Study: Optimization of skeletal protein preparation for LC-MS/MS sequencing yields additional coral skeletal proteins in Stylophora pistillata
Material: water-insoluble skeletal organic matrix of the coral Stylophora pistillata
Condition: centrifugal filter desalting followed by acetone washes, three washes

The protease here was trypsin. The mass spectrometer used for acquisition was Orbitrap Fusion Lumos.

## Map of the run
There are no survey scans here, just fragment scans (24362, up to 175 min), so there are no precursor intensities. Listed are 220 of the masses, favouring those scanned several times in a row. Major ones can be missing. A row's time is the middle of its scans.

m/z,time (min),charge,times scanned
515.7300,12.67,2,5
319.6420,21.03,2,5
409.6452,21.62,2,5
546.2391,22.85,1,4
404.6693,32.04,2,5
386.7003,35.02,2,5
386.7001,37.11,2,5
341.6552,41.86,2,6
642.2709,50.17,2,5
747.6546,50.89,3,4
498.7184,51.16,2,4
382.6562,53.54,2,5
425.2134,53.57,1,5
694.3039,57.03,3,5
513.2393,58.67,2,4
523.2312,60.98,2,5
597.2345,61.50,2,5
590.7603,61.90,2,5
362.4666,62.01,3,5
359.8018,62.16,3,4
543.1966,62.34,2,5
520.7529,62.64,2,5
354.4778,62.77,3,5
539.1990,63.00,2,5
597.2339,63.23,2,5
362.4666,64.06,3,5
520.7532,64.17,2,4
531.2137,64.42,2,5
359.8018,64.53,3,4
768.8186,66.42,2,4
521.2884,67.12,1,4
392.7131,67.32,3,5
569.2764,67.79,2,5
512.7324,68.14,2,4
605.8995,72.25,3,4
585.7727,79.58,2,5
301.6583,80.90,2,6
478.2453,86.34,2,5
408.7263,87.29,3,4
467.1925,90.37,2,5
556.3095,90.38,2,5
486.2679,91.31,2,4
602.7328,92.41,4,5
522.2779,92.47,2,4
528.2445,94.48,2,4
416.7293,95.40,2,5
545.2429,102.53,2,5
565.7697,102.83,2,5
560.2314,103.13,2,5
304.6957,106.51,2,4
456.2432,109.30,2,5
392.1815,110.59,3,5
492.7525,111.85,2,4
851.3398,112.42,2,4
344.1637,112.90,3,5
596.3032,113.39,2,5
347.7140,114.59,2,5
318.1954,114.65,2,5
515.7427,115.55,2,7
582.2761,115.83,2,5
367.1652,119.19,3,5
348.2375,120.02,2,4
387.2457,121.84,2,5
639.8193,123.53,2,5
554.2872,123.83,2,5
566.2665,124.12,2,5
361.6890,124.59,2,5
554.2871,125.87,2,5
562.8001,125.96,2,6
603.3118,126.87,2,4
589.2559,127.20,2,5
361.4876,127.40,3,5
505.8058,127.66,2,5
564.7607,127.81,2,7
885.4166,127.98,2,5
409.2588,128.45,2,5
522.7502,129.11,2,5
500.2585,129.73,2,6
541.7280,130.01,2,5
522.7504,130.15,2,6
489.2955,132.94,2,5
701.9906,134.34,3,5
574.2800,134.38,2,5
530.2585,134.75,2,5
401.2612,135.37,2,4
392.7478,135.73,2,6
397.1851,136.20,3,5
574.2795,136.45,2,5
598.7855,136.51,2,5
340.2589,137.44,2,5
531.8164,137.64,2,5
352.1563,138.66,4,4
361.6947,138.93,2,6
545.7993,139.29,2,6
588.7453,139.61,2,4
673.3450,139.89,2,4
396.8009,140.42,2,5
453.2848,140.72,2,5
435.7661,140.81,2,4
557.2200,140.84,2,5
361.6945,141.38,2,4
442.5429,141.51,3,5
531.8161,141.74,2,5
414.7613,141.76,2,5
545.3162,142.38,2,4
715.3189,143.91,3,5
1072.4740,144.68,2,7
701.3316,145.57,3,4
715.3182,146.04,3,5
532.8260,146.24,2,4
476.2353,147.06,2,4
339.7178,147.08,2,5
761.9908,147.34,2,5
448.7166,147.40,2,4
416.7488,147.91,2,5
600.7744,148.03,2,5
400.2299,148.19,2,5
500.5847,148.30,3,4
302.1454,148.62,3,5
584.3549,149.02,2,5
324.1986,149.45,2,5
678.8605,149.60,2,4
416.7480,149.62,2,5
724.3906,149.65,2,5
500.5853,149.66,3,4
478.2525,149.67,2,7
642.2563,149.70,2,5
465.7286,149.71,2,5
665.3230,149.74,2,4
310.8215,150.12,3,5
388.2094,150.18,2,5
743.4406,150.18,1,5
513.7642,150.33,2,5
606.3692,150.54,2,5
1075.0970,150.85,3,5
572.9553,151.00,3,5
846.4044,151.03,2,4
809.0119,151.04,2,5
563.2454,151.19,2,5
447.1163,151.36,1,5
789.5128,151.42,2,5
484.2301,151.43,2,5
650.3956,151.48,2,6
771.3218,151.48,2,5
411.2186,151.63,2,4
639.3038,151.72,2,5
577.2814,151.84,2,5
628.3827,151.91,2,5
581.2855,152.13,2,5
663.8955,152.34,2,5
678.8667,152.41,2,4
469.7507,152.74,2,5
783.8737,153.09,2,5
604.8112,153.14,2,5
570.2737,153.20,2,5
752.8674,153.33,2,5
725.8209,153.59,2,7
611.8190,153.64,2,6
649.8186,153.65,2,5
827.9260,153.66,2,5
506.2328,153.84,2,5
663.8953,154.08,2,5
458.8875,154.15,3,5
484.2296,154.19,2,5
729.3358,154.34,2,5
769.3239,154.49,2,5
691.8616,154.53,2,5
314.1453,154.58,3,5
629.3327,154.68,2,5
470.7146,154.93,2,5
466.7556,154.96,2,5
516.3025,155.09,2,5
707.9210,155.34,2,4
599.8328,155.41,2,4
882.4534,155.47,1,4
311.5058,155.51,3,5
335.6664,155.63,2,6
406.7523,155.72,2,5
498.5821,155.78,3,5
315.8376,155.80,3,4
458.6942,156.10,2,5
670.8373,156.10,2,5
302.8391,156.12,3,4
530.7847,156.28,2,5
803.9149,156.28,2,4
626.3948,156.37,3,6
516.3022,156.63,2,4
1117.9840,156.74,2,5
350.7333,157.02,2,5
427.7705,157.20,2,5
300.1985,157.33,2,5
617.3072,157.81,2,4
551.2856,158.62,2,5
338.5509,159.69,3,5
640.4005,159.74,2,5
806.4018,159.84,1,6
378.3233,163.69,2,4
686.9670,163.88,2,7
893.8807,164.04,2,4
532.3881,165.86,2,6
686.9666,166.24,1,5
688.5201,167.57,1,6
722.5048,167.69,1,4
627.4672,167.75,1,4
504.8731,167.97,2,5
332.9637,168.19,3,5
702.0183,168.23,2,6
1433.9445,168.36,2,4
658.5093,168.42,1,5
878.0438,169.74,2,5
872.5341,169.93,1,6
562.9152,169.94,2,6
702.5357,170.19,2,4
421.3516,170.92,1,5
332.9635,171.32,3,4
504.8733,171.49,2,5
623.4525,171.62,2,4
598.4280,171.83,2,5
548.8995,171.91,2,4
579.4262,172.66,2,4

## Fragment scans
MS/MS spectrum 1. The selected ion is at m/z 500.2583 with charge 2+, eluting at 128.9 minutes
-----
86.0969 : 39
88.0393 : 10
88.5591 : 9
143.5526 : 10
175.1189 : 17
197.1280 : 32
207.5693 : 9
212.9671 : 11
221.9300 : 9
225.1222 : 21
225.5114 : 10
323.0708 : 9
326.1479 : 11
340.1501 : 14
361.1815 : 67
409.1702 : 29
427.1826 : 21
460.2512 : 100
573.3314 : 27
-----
Proposed peptides:
1. (-17.03)-QLDSIVGER | confident
Source protein: Keratin, type II cytoskeletal 5 (KRT5, P13647, Homo sapiens) (or a close relative), a common contaminant
Peak assignments:
175.1189	y(1)
361.1815	y(3)
460.2512	y(4)
573.3314	y(5)
225.1222	b(2)
340.1501	b(3)
427.1826	b(4)
409.1702	b(4)-H2O
197.1280	a(2)
86.0969	imm L/I
88.0393	imm D

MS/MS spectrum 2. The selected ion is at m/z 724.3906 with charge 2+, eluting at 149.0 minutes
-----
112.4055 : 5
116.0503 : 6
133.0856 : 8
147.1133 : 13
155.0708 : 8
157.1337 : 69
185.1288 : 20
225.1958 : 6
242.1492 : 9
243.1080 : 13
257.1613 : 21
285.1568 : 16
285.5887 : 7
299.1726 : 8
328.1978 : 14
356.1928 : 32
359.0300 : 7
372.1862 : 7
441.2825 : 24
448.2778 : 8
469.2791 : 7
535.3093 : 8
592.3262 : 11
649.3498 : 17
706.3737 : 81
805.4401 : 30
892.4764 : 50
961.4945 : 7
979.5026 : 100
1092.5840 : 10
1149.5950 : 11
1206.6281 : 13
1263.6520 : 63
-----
Proposed peptides:
1. AIGGGLSSVGGGSSTIK | confident
Source protein: Keratin, type II cytoskeletal 6A (KRT6A, P02538, Homo sapiens) (or a close relative), a common contaminant
Peak assignments:
147.1133	y(1)
448.2778	y(4)
535.3093	y(5)
592.3262	y(6)
649.3498	y(7)
706.3737	y(8)
805.4401	y(9)
892.4764	y(10)
979.5026	y(11)
1092.5840	y(12)
1149.5950	y(13)
1206.6281	y(14)
1263.6520	y(15)
185.1288	b(2)
242.1492	b(3)
299.1726	b(4)
356.1928	b(5)
469.2791	b(6)
961.4945	y(11)-H2O
157.1337	a(2)
328.1978	a(5)
441.2825	a(6)
285.1568	internal IGGG

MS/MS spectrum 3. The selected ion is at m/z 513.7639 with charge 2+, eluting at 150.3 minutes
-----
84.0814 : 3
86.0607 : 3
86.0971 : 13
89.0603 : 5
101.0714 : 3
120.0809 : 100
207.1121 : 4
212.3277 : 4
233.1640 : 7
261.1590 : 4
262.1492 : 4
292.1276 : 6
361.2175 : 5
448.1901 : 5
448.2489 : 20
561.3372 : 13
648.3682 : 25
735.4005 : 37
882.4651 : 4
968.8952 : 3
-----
Proposed peptides:
1. SGFSSISVSR | confident
Source protein: Keratin, type II cytoskeletal 6B (KRT6B, P04259, Homo sapiens) (or a close relative), a common contaminant
Peak assignments:
262.1492	y(2)
361.2175	y(3)
448.2489	y(4)
561.3372	y(5)
648.3682	y(6)
735.4005	y(7)
882.4651	y(8)
292.1276	b(3)
86.0971	imm L/I
120.0809	imm F

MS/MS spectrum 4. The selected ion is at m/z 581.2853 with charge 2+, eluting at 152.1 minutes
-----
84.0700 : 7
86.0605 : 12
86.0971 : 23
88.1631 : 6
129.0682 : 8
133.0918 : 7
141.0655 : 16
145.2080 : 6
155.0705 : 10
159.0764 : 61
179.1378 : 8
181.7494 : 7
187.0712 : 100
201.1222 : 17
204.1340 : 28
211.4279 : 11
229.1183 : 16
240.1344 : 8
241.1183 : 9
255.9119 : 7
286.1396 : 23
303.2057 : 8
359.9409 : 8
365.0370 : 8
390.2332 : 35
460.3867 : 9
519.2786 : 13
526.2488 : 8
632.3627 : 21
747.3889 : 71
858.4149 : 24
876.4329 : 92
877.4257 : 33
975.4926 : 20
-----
Proposed peptides:
1. DAVEDLESVGK | confident
Source protein: Dermcidin (DCD, P81605, Homo sapiens), a common contaminant
Peak assignments:
204.1340	y(2)
303.2057	y(3)
390.2332	y(4)
519.2786	y(5)
632.3627	y(6)
747.3889	y(7)
876.4329	y(8)
975.4926	y(9)
187.0712	b(2)
286.1396	b(3)
858.4149	y(8)-H2O
159.0764	a(2)
201.1222	internal VE-CO
229.1183	internal VE
86.0971	imm L/I

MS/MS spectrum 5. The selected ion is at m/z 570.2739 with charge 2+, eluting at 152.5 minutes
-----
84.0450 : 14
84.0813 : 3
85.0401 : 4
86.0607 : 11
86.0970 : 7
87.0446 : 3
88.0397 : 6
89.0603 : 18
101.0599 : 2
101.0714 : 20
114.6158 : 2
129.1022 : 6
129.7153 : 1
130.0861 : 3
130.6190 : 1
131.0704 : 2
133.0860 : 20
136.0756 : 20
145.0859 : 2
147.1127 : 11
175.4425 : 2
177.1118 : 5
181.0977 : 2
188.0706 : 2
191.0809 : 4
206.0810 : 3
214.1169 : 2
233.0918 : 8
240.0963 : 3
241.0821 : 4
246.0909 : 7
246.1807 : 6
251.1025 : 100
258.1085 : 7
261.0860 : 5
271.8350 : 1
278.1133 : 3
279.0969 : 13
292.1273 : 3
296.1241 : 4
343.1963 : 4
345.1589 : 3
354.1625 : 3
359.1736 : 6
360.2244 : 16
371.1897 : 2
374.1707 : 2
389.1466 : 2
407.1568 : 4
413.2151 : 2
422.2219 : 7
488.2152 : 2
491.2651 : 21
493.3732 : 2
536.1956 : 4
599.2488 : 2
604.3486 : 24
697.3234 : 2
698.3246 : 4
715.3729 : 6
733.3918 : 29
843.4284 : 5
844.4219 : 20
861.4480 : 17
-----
Proposed peptides:
1. DYQELMNVK | confident
Source protein: Keratin, type II cytoskeletal 2 epidermal (KRT2, P35908, Homo sapiens) (or a close relative), a common contaminant
Peak assignments:
147.1127	y(1)
246.1807	y(2)
360.2244	y(3)
491.2651	y(4)
604.3486	y(5)
733.3918	y(6)
861.4480	y(7)
279.0969	b(2)
407.1568	b(3)
536.1956	b(4)
129.1022	y(1)-H2O
130.0861	y(1)-NH3
343.1963	y(3)-NH3
715.3729	y(6)-H2O
844.4219	y(7)-NH3
422.2219	y(7)-H2O++
261.0860	b(2)-H2O
389.1466	b(3)-H2O
88.0397	a(1)
251.1025	a(2)
214.1169	internal NV
240.0963	internal QE-H2O
246.0909	internal MN
258.1085	internal QE
292.1273	internal YQ
345.1589	internal MNV
359.1736	internal LMN
371.1897	internal QEL
488.2152	internal ELMN
84.0450	imm E-H2O
84.0813	imm K-NH3
86.0970	imm L/I
101.0714	imm Q
136.0756	imm Y

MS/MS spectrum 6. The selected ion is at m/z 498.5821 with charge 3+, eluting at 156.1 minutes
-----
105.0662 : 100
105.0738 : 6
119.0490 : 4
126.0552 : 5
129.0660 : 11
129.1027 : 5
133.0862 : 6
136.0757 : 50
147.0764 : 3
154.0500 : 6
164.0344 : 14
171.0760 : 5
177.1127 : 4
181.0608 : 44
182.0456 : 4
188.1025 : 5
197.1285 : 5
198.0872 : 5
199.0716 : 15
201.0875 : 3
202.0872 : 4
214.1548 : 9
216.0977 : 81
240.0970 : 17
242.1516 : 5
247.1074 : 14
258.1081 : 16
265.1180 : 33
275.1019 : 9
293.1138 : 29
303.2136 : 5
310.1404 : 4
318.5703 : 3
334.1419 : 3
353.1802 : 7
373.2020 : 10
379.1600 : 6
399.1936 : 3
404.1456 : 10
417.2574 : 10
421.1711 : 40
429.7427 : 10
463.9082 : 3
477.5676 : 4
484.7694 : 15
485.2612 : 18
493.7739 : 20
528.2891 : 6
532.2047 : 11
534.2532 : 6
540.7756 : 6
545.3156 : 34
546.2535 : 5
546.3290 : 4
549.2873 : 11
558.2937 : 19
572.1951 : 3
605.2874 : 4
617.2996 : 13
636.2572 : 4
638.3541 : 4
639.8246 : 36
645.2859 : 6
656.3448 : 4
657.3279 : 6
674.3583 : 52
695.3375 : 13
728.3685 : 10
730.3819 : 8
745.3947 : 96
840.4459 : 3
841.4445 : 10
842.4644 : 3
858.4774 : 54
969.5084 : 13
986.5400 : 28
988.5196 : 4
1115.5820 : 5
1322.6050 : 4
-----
Proposed peptides:
1. SQYEQLAEQNRK | confident
Source protein: Keratin, type I cytoskeletal 10 (KRT10, P13645, Homo sapiens) (or a close relative), a common contaminant
Peak assignments:
303.2136	y(2)
417.2574	y(3)
545.3156	y(4)
674.3583	y(5)
745.3947	y(6)
373.2020	y(6)++
858.4774	y(7)
429.7427	y(7)++
986.5400	y(8)
493.7739	y(8)++
1115.5820	y(9)
558.2937	y(9)++
639.8246	y(10)++
216.0977	b(2)
379.1600	b(3)
636.2572	b(5)
129.1027	y(1)-H2O
528.2891	y(4)-NH3
656.3448	y(5)-H2O
657.3279	y(5)-NH3
728.3685	y(6)-NH3
841.4445	y(7)-NH3
969.5084	y(8)-NH3
484.7694	y(8)-H2O++
485.2612	y(8)-NH3++
549.2873	y(9)-H2O++
695.3375	y(11)-NH3++
198.0872	b(2)-H2O
199.0716	b(2)-NH3
188.1025	a(2)
201.0875	internal AE
214.1548	internal QL-CO
240.0970	internal EQ-H2O
242.1516	internal QL
258.1081	internal EQ
265.1180	internal YE-CO
275.1019	internal YE-H2O
293.1138	internal YE
421.1711	internal QYE
534.2532	internal YEQL
136.0757	imm Y

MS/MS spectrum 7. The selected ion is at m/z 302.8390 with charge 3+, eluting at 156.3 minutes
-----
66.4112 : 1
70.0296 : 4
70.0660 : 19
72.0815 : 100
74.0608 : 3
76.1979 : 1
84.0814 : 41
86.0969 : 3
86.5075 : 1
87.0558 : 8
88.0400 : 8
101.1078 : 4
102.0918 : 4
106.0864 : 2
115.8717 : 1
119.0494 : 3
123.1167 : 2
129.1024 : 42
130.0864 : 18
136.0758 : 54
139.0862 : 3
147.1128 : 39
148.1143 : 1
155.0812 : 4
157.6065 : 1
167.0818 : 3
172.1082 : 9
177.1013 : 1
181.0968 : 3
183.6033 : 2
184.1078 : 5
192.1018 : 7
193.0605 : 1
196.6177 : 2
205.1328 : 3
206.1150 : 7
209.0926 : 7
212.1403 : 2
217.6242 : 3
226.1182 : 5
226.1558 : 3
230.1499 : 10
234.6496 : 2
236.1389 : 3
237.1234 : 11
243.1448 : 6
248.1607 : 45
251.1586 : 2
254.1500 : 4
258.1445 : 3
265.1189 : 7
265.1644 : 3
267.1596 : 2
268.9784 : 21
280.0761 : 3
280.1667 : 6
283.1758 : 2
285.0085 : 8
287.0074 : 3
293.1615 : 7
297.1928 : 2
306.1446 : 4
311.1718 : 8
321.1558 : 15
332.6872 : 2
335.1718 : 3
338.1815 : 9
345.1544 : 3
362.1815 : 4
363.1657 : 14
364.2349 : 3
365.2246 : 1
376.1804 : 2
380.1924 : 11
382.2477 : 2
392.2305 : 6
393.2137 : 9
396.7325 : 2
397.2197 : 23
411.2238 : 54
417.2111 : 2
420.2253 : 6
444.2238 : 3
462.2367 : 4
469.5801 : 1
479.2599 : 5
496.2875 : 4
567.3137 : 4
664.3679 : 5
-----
Proposed peptides:
1. NKPGVYTK | confident
Source protein: Trypsin (P00761, Sus scrofa), a common contaminant
Peak assignments:
147.1128	y(1)
74.0608	y(1)++
248.1607	y(2)
411.2238	y(3)
206.1150	y(3)++
567.3137	y(5)
664.3679	y(6)
332.6872	y(6)++
396.7325	y(7)++
243.1448	b(2)
397.2197	b(4)
496.2875	b(5)
129.1024	y(1)-H2O
130.0864	y(1)-NH3
230.1499	y(2)-H2O
393.2137	y(3)-H2O
226.1182	b(2)-NH3
380.1924	b(4)-NH3
479.2599	b(5)-NH3
87.0558	a(1)
155.0812	internal PG
226.1558	internal KP
237.1234	internal YT-CO
254.1500	internal PGV
265.1189	internal YT
283.1758	internal KPG
382.2477	internal KPGV
417.2111	internal PGVY
70.0660	imm P
72.0815	imm V
84.0814	imm K-NH3
101.1078	imm K
136.0758	imm Y
148.1143	y(1) M+1

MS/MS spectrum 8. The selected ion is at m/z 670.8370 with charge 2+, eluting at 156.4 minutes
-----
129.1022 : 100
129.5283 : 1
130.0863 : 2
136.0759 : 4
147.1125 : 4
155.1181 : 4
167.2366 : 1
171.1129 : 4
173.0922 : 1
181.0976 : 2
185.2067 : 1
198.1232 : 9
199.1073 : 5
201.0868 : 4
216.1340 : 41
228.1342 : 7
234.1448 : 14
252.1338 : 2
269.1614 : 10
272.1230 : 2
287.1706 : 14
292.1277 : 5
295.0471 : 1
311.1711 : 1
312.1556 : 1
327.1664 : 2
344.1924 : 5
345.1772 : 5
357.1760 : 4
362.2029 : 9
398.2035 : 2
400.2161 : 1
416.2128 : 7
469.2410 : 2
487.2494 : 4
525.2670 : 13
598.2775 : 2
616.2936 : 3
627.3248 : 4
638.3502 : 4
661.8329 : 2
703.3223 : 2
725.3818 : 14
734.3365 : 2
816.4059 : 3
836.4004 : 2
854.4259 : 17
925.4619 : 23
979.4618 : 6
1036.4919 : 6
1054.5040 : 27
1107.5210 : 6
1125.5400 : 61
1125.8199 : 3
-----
Proposed peptides:
1. SKAEAESLYQSK | confident
Source protein: Keratin, type II cytoskeletal 1 (KRT1, P04264, Homo sapiens) (or a close relative), a common contaminant
Peak assignments:
147.1125	y(1)
234.1448	y(2)
362.2029	y(3)
525.2670	y(4)
638.3502	y(5)
725.3818	y(6)
854.4259	y(7)
925.4619	y(8)
1054.5040	y(9)
1125.5400	y(10)
627.3248	y(11)++
216.1340	b(2)
287.1706	b(3)
416.2128	b(4)
487.2494	b(5)
616.2936	b(6)
703.3223	b(7)
816.4059	b(8)
1107.5210	b(10)
129.1022	y(1)-H2O
130.0863	y(1)-NH3
344.1924	y(3)-H2O
345.1772	y(3)-NH3
1036.4919	y(9)-H2O
198.1232	b(2)-H2O
199.1073	b(2)-NH3
269.1614	b(3)-H2O
398.2035	b(4)-H2O
469.2410	b(5)-H2O
598.2775	b(6)-H2O
661.8329	prec-H2O++
173.0922	internal AE-CO
201.0868	internal AE
272.1230	internal AEA
292.1277	internal YQ
400.2161	internal KAEA
136.0759	imm Y

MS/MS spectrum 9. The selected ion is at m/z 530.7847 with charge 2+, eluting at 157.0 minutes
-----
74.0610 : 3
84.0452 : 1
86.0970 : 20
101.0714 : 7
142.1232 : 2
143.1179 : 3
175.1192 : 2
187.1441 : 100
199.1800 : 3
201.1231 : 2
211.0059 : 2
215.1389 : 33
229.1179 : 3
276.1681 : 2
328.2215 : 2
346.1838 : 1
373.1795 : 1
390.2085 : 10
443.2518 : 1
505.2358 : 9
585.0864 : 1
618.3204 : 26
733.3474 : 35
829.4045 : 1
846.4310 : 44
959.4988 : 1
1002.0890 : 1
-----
Proposed peptides:
1. TLLDIDNTR | confident
Source protein: Keratin, type I cytoskeletal 9 (KRT9, P35527, Homo sapiens) (or a close relative), a common contaminant
Peak assignments:
175.1192	y(1)
276.1681	y(2)
390.2085	y(3)
505.2358	y(4)
618.3204	y(5)
733.3474	y(6)
846.4310	y(7)
215.1389	b(2)
328.2215	b(3)
443.2518	b(4)
373.1795	y(3)-NH3
829.4045	y(7)-NH3
74.0610	a(1)
187.1441	a(2)
201.1231	internal LD-CO
229.1179	internal LD
86.0970	imm L/I

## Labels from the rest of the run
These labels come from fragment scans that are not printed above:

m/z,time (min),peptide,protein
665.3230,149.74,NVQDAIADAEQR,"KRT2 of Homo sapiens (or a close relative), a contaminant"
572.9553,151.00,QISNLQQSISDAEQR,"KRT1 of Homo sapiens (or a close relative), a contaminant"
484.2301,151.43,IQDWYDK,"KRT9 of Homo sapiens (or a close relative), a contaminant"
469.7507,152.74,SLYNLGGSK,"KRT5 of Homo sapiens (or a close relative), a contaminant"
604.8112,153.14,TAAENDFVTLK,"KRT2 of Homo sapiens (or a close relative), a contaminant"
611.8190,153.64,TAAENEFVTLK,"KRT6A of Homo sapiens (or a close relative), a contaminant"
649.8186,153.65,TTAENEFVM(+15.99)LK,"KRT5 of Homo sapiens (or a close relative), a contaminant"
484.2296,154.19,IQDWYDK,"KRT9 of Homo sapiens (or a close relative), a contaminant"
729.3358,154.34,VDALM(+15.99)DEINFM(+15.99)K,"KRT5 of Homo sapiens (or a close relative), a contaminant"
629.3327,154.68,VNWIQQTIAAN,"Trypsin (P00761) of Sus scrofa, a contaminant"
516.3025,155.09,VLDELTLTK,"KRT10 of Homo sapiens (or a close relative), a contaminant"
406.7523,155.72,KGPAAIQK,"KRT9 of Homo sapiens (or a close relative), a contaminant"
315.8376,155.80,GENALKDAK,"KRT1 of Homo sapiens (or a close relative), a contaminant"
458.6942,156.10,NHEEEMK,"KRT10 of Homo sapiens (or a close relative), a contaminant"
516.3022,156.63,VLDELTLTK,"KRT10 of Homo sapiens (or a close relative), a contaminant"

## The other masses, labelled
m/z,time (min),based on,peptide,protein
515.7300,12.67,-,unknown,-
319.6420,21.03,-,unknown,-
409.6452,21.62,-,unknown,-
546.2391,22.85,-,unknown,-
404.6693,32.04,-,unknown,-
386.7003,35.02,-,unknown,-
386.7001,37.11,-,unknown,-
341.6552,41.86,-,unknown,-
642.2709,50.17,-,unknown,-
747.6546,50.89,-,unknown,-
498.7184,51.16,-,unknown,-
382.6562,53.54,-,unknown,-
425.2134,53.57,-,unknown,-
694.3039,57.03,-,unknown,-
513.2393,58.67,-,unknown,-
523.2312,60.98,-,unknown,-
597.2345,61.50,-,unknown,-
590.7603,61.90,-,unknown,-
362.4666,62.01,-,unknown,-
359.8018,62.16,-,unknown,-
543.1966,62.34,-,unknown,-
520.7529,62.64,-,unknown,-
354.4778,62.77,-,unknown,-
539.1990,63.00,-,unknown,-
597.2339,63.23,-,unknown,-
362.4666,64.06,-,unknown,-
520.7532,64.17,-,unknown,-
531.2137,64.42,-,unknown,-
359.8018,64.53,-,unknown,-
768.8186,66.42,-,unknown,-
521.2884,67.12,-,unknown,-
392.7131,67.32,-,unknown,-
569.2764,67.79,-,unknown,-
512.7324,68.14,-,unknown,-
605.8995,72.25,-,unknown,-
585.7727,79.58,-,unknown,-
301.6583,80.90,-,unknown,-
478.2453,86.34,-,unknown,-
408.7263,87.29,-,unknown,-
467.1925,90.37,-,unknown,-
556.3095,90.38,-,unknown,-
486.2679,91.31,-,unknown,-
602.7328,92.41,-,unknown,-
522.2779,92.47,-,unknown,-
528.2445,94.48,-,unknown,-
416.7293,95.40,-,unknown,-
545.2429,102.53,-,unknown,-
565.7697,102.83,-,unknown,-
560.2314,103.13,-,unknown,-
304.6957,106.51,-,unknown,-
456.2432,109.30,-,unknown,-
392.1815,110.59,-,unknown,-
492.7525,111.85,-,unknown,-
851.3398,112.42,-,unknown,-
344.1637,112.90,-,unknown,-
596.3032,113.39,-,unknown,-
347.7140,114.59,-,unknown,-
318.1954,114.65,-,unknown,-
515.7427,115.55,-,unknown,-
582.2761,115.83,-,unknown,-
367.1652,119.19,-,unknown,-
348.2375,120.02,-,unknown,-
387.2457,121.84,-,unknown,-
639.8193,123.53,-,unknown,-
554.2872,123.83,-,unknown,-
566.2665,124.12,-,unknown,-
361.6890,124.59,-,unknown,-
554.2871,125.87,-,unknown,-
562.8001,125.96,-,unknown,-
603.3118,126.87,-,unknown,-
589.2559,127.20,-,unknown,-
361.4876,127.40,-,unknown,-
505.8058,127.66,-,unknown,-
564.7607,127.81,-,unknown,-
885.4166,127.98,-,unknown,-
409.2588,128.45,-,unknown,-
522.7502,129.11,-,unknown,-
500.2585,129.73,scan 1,(-17.03)-QLDSIVGER,"KRT5 of Homo sapiens (or a close relative), a contaminant"
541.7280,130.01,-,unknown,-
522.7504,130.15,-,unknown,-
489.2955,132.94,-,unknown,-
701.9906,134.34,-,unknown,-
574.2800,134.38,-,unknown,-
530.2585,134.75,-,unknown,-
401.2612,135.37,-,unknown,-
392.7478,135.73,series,"likely a PEG-type polymer or detergent, one of a series with steps of C2H4O",-
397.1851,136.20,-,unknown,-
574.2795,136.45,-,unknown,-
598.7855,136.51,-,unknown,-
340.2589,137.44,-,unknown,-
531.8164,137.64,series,"likely a PEG-type polymer or detergent, one of a series with steps of C2H4O",-
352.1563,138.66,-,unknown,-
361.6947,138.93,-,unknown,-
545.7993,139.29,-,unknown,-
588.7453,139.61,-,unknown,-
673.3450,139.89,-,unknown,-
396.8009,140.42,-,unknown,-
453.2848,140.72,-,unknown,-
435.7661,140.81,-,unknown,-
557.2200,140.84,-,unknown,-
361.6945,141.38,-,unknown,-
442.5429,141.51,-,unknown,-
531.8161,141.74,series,"likely a PEG-type polymer or detergent, one of a series with steps of C2H4O",-
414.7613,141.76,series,"likely a PEG-type polymer or detergent, one of a series with steps of C2H4O",-
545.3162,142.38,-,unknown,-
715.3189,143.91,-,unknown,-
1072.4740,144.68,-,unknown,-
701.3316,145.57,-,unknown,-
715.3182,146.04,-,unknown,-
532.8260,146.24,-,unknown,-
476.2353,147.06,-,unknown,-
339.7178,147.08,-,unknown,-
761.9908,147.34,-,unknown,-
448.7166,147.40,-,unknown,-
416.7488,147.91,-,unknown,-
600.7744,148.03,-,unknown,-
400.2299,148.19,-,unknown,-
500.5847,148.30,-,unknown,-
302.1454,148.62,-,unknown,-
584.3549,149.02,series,"likely a PEG-type polymer or detergent, one of a series with steps of C2H4O",-
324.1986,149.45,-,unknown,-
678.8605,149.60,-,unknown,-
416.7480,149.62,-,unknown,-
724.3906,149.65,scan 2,AIGGGLSSVGGGSSTIK,"KRT6A of Homo sapiens (or a close relative), a contaminant"
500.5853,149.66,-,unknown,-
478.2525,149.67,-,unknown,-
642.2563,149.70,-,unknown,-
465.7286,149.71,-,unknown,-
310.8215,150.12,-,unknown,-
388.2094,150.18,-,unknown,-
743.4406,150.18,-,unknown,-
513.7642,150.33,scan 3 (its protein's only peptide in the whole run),SGFSSISVSR,"KRT6B of Homo sapiens (or a close relative), a contaminant (rests on one peptide)"
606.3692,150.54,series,"likely a PEG-type polymer or detergent, one of a series with steps of C2H4O",-
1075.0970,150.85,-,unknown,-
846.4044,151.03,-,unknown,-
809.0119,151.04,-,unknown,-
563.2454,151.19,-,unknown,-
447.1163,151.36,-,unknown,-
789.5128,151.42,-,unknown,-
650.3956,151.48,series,"likely a PEG-type polymer or detergent, one of a series with steps of C2H4O",-
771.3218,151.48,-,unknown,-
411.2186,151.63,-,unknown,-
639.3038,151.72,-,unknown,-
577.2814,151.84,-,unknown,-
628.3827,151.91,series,"likely a PEG-type polymer or detergent, one of a series with steps of C2H4O",-
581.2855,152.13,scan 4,DAVEDLESVGK,"DCD of Homo sapiens, a contaminant"
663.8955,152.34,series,"likely a PEG-type polymer or detergent, one of a series with steps of C2H4O",-
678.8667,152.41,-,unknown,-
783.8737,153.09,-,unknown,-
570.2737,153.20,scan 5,DYQELMNVK,"KRT2 of Homo sapiens (or a close relative), a contaminant"
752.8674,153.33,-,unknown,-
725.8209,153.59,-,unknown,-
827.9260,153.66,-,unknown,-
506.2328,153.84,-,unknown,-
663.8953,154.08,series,"likely a PEG-type polymer or detergent, one of a series with steps of C2H4O",-
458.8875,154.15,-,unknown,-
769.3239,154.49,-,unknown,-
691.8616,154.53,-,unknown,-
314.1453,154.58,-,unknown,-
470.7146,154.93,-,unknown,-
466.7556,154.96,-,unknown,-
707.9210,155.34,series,"likely a PEG-type polymer or detergent, one of a series with steps of C2H4O",-
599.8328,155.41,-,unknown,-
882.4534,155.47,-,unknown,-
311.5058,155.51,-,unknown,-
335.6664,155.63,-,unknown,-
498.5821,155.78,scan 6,SQYEQLAEQNRK,"KRT10 of Homo sapiens (or a close relative), a contaminant"
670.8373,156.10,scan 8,SKAEAESLYQSK,"KRT1 of Homo sapiens (or a close relative), a contaminant"
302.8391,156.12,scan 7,NKPGVYTK,"Trypsin (P00761) of Sus scrofa, a contaminant"
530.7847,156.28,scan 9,TLLDIDNTR,"KRT9 of Homo sapiens (or a close relative), a contaminant"
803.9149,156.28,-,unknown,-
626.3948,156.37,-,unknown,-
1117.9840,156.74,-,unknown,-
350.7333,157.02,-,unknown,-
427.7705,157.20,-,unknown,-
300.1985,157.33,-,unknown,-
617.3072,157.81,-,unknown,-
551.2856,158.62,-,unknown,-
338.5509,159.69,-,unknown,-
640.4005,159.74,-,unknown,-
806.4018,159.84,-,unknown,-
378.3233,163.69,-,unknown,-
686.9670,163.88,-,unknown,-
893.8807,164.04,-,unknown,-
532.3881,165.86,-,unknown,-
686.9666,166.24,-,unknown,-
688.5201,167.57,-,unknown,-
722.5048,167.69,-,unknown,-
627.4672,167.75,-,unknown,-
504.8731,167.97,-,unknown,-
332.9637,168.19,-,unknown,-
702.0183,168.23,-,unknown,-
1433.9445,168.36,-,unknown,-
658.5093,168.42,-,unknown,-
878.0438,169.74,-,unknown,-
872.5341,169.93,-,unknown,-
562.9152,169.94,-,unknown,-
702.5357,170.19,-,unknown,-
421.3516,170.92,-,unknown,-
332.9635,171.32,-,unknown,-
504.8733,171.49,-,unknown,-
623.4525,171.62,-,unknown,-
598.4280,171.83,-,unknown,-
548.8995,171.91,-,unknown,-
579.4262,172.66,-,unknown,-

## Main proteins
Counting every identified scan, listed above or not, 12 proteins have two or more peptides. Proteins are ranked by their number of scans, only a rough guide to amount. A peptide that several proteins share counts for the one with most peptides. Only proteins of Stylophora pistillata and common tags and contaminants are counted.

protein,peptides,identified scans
"Keratin, type II cytoskeletal 1 (KRT1, P04264, Homo sapiens), a common contaminant",32,718
"Keratin, type I cytoskeletal 9 (KRT9, P35527, Homo sapiens), a common contaminant",18,645
"Keratin, type I cytoskeletal 10 (KRT10, P13645, Homo sapiens), a common contaminant",17,506
"Keratin, type II cytoskeletal 2 epidermal (KRT2, P35908, Homo sapiens), a common contaminant",22,356
"Trypsin (P00761, Sus scrofa), a common contaminant",12,203
"Keratin, type II cytoskeletal 5 (KRT5, P13647, Homo sapiens), a common contaminant",15,184
"Keratin, type I cytoskeletal 14 (KRT14, P02533, Homo sapiens), a common contaminant",9,144
"Keratin, type II cytoskeletal 6A (KRT6A, P02538, Homo sapiens), a common contaminant",9,91
"Uncharacterized protein (AWC38_SpisGene4534, A0A2B4SQ90)",4,64
"Dermcidin (DCD, P81605, Homo sapiens), a common contaminant",2,41
"Hornerin (HRNR, Q86YZ3, Homo sapiens), a common contaminant",2,33
"Keratin, type I cytoskeletal 16 (KRT16, P08779, Homo sapiens), a common contaminant",3,31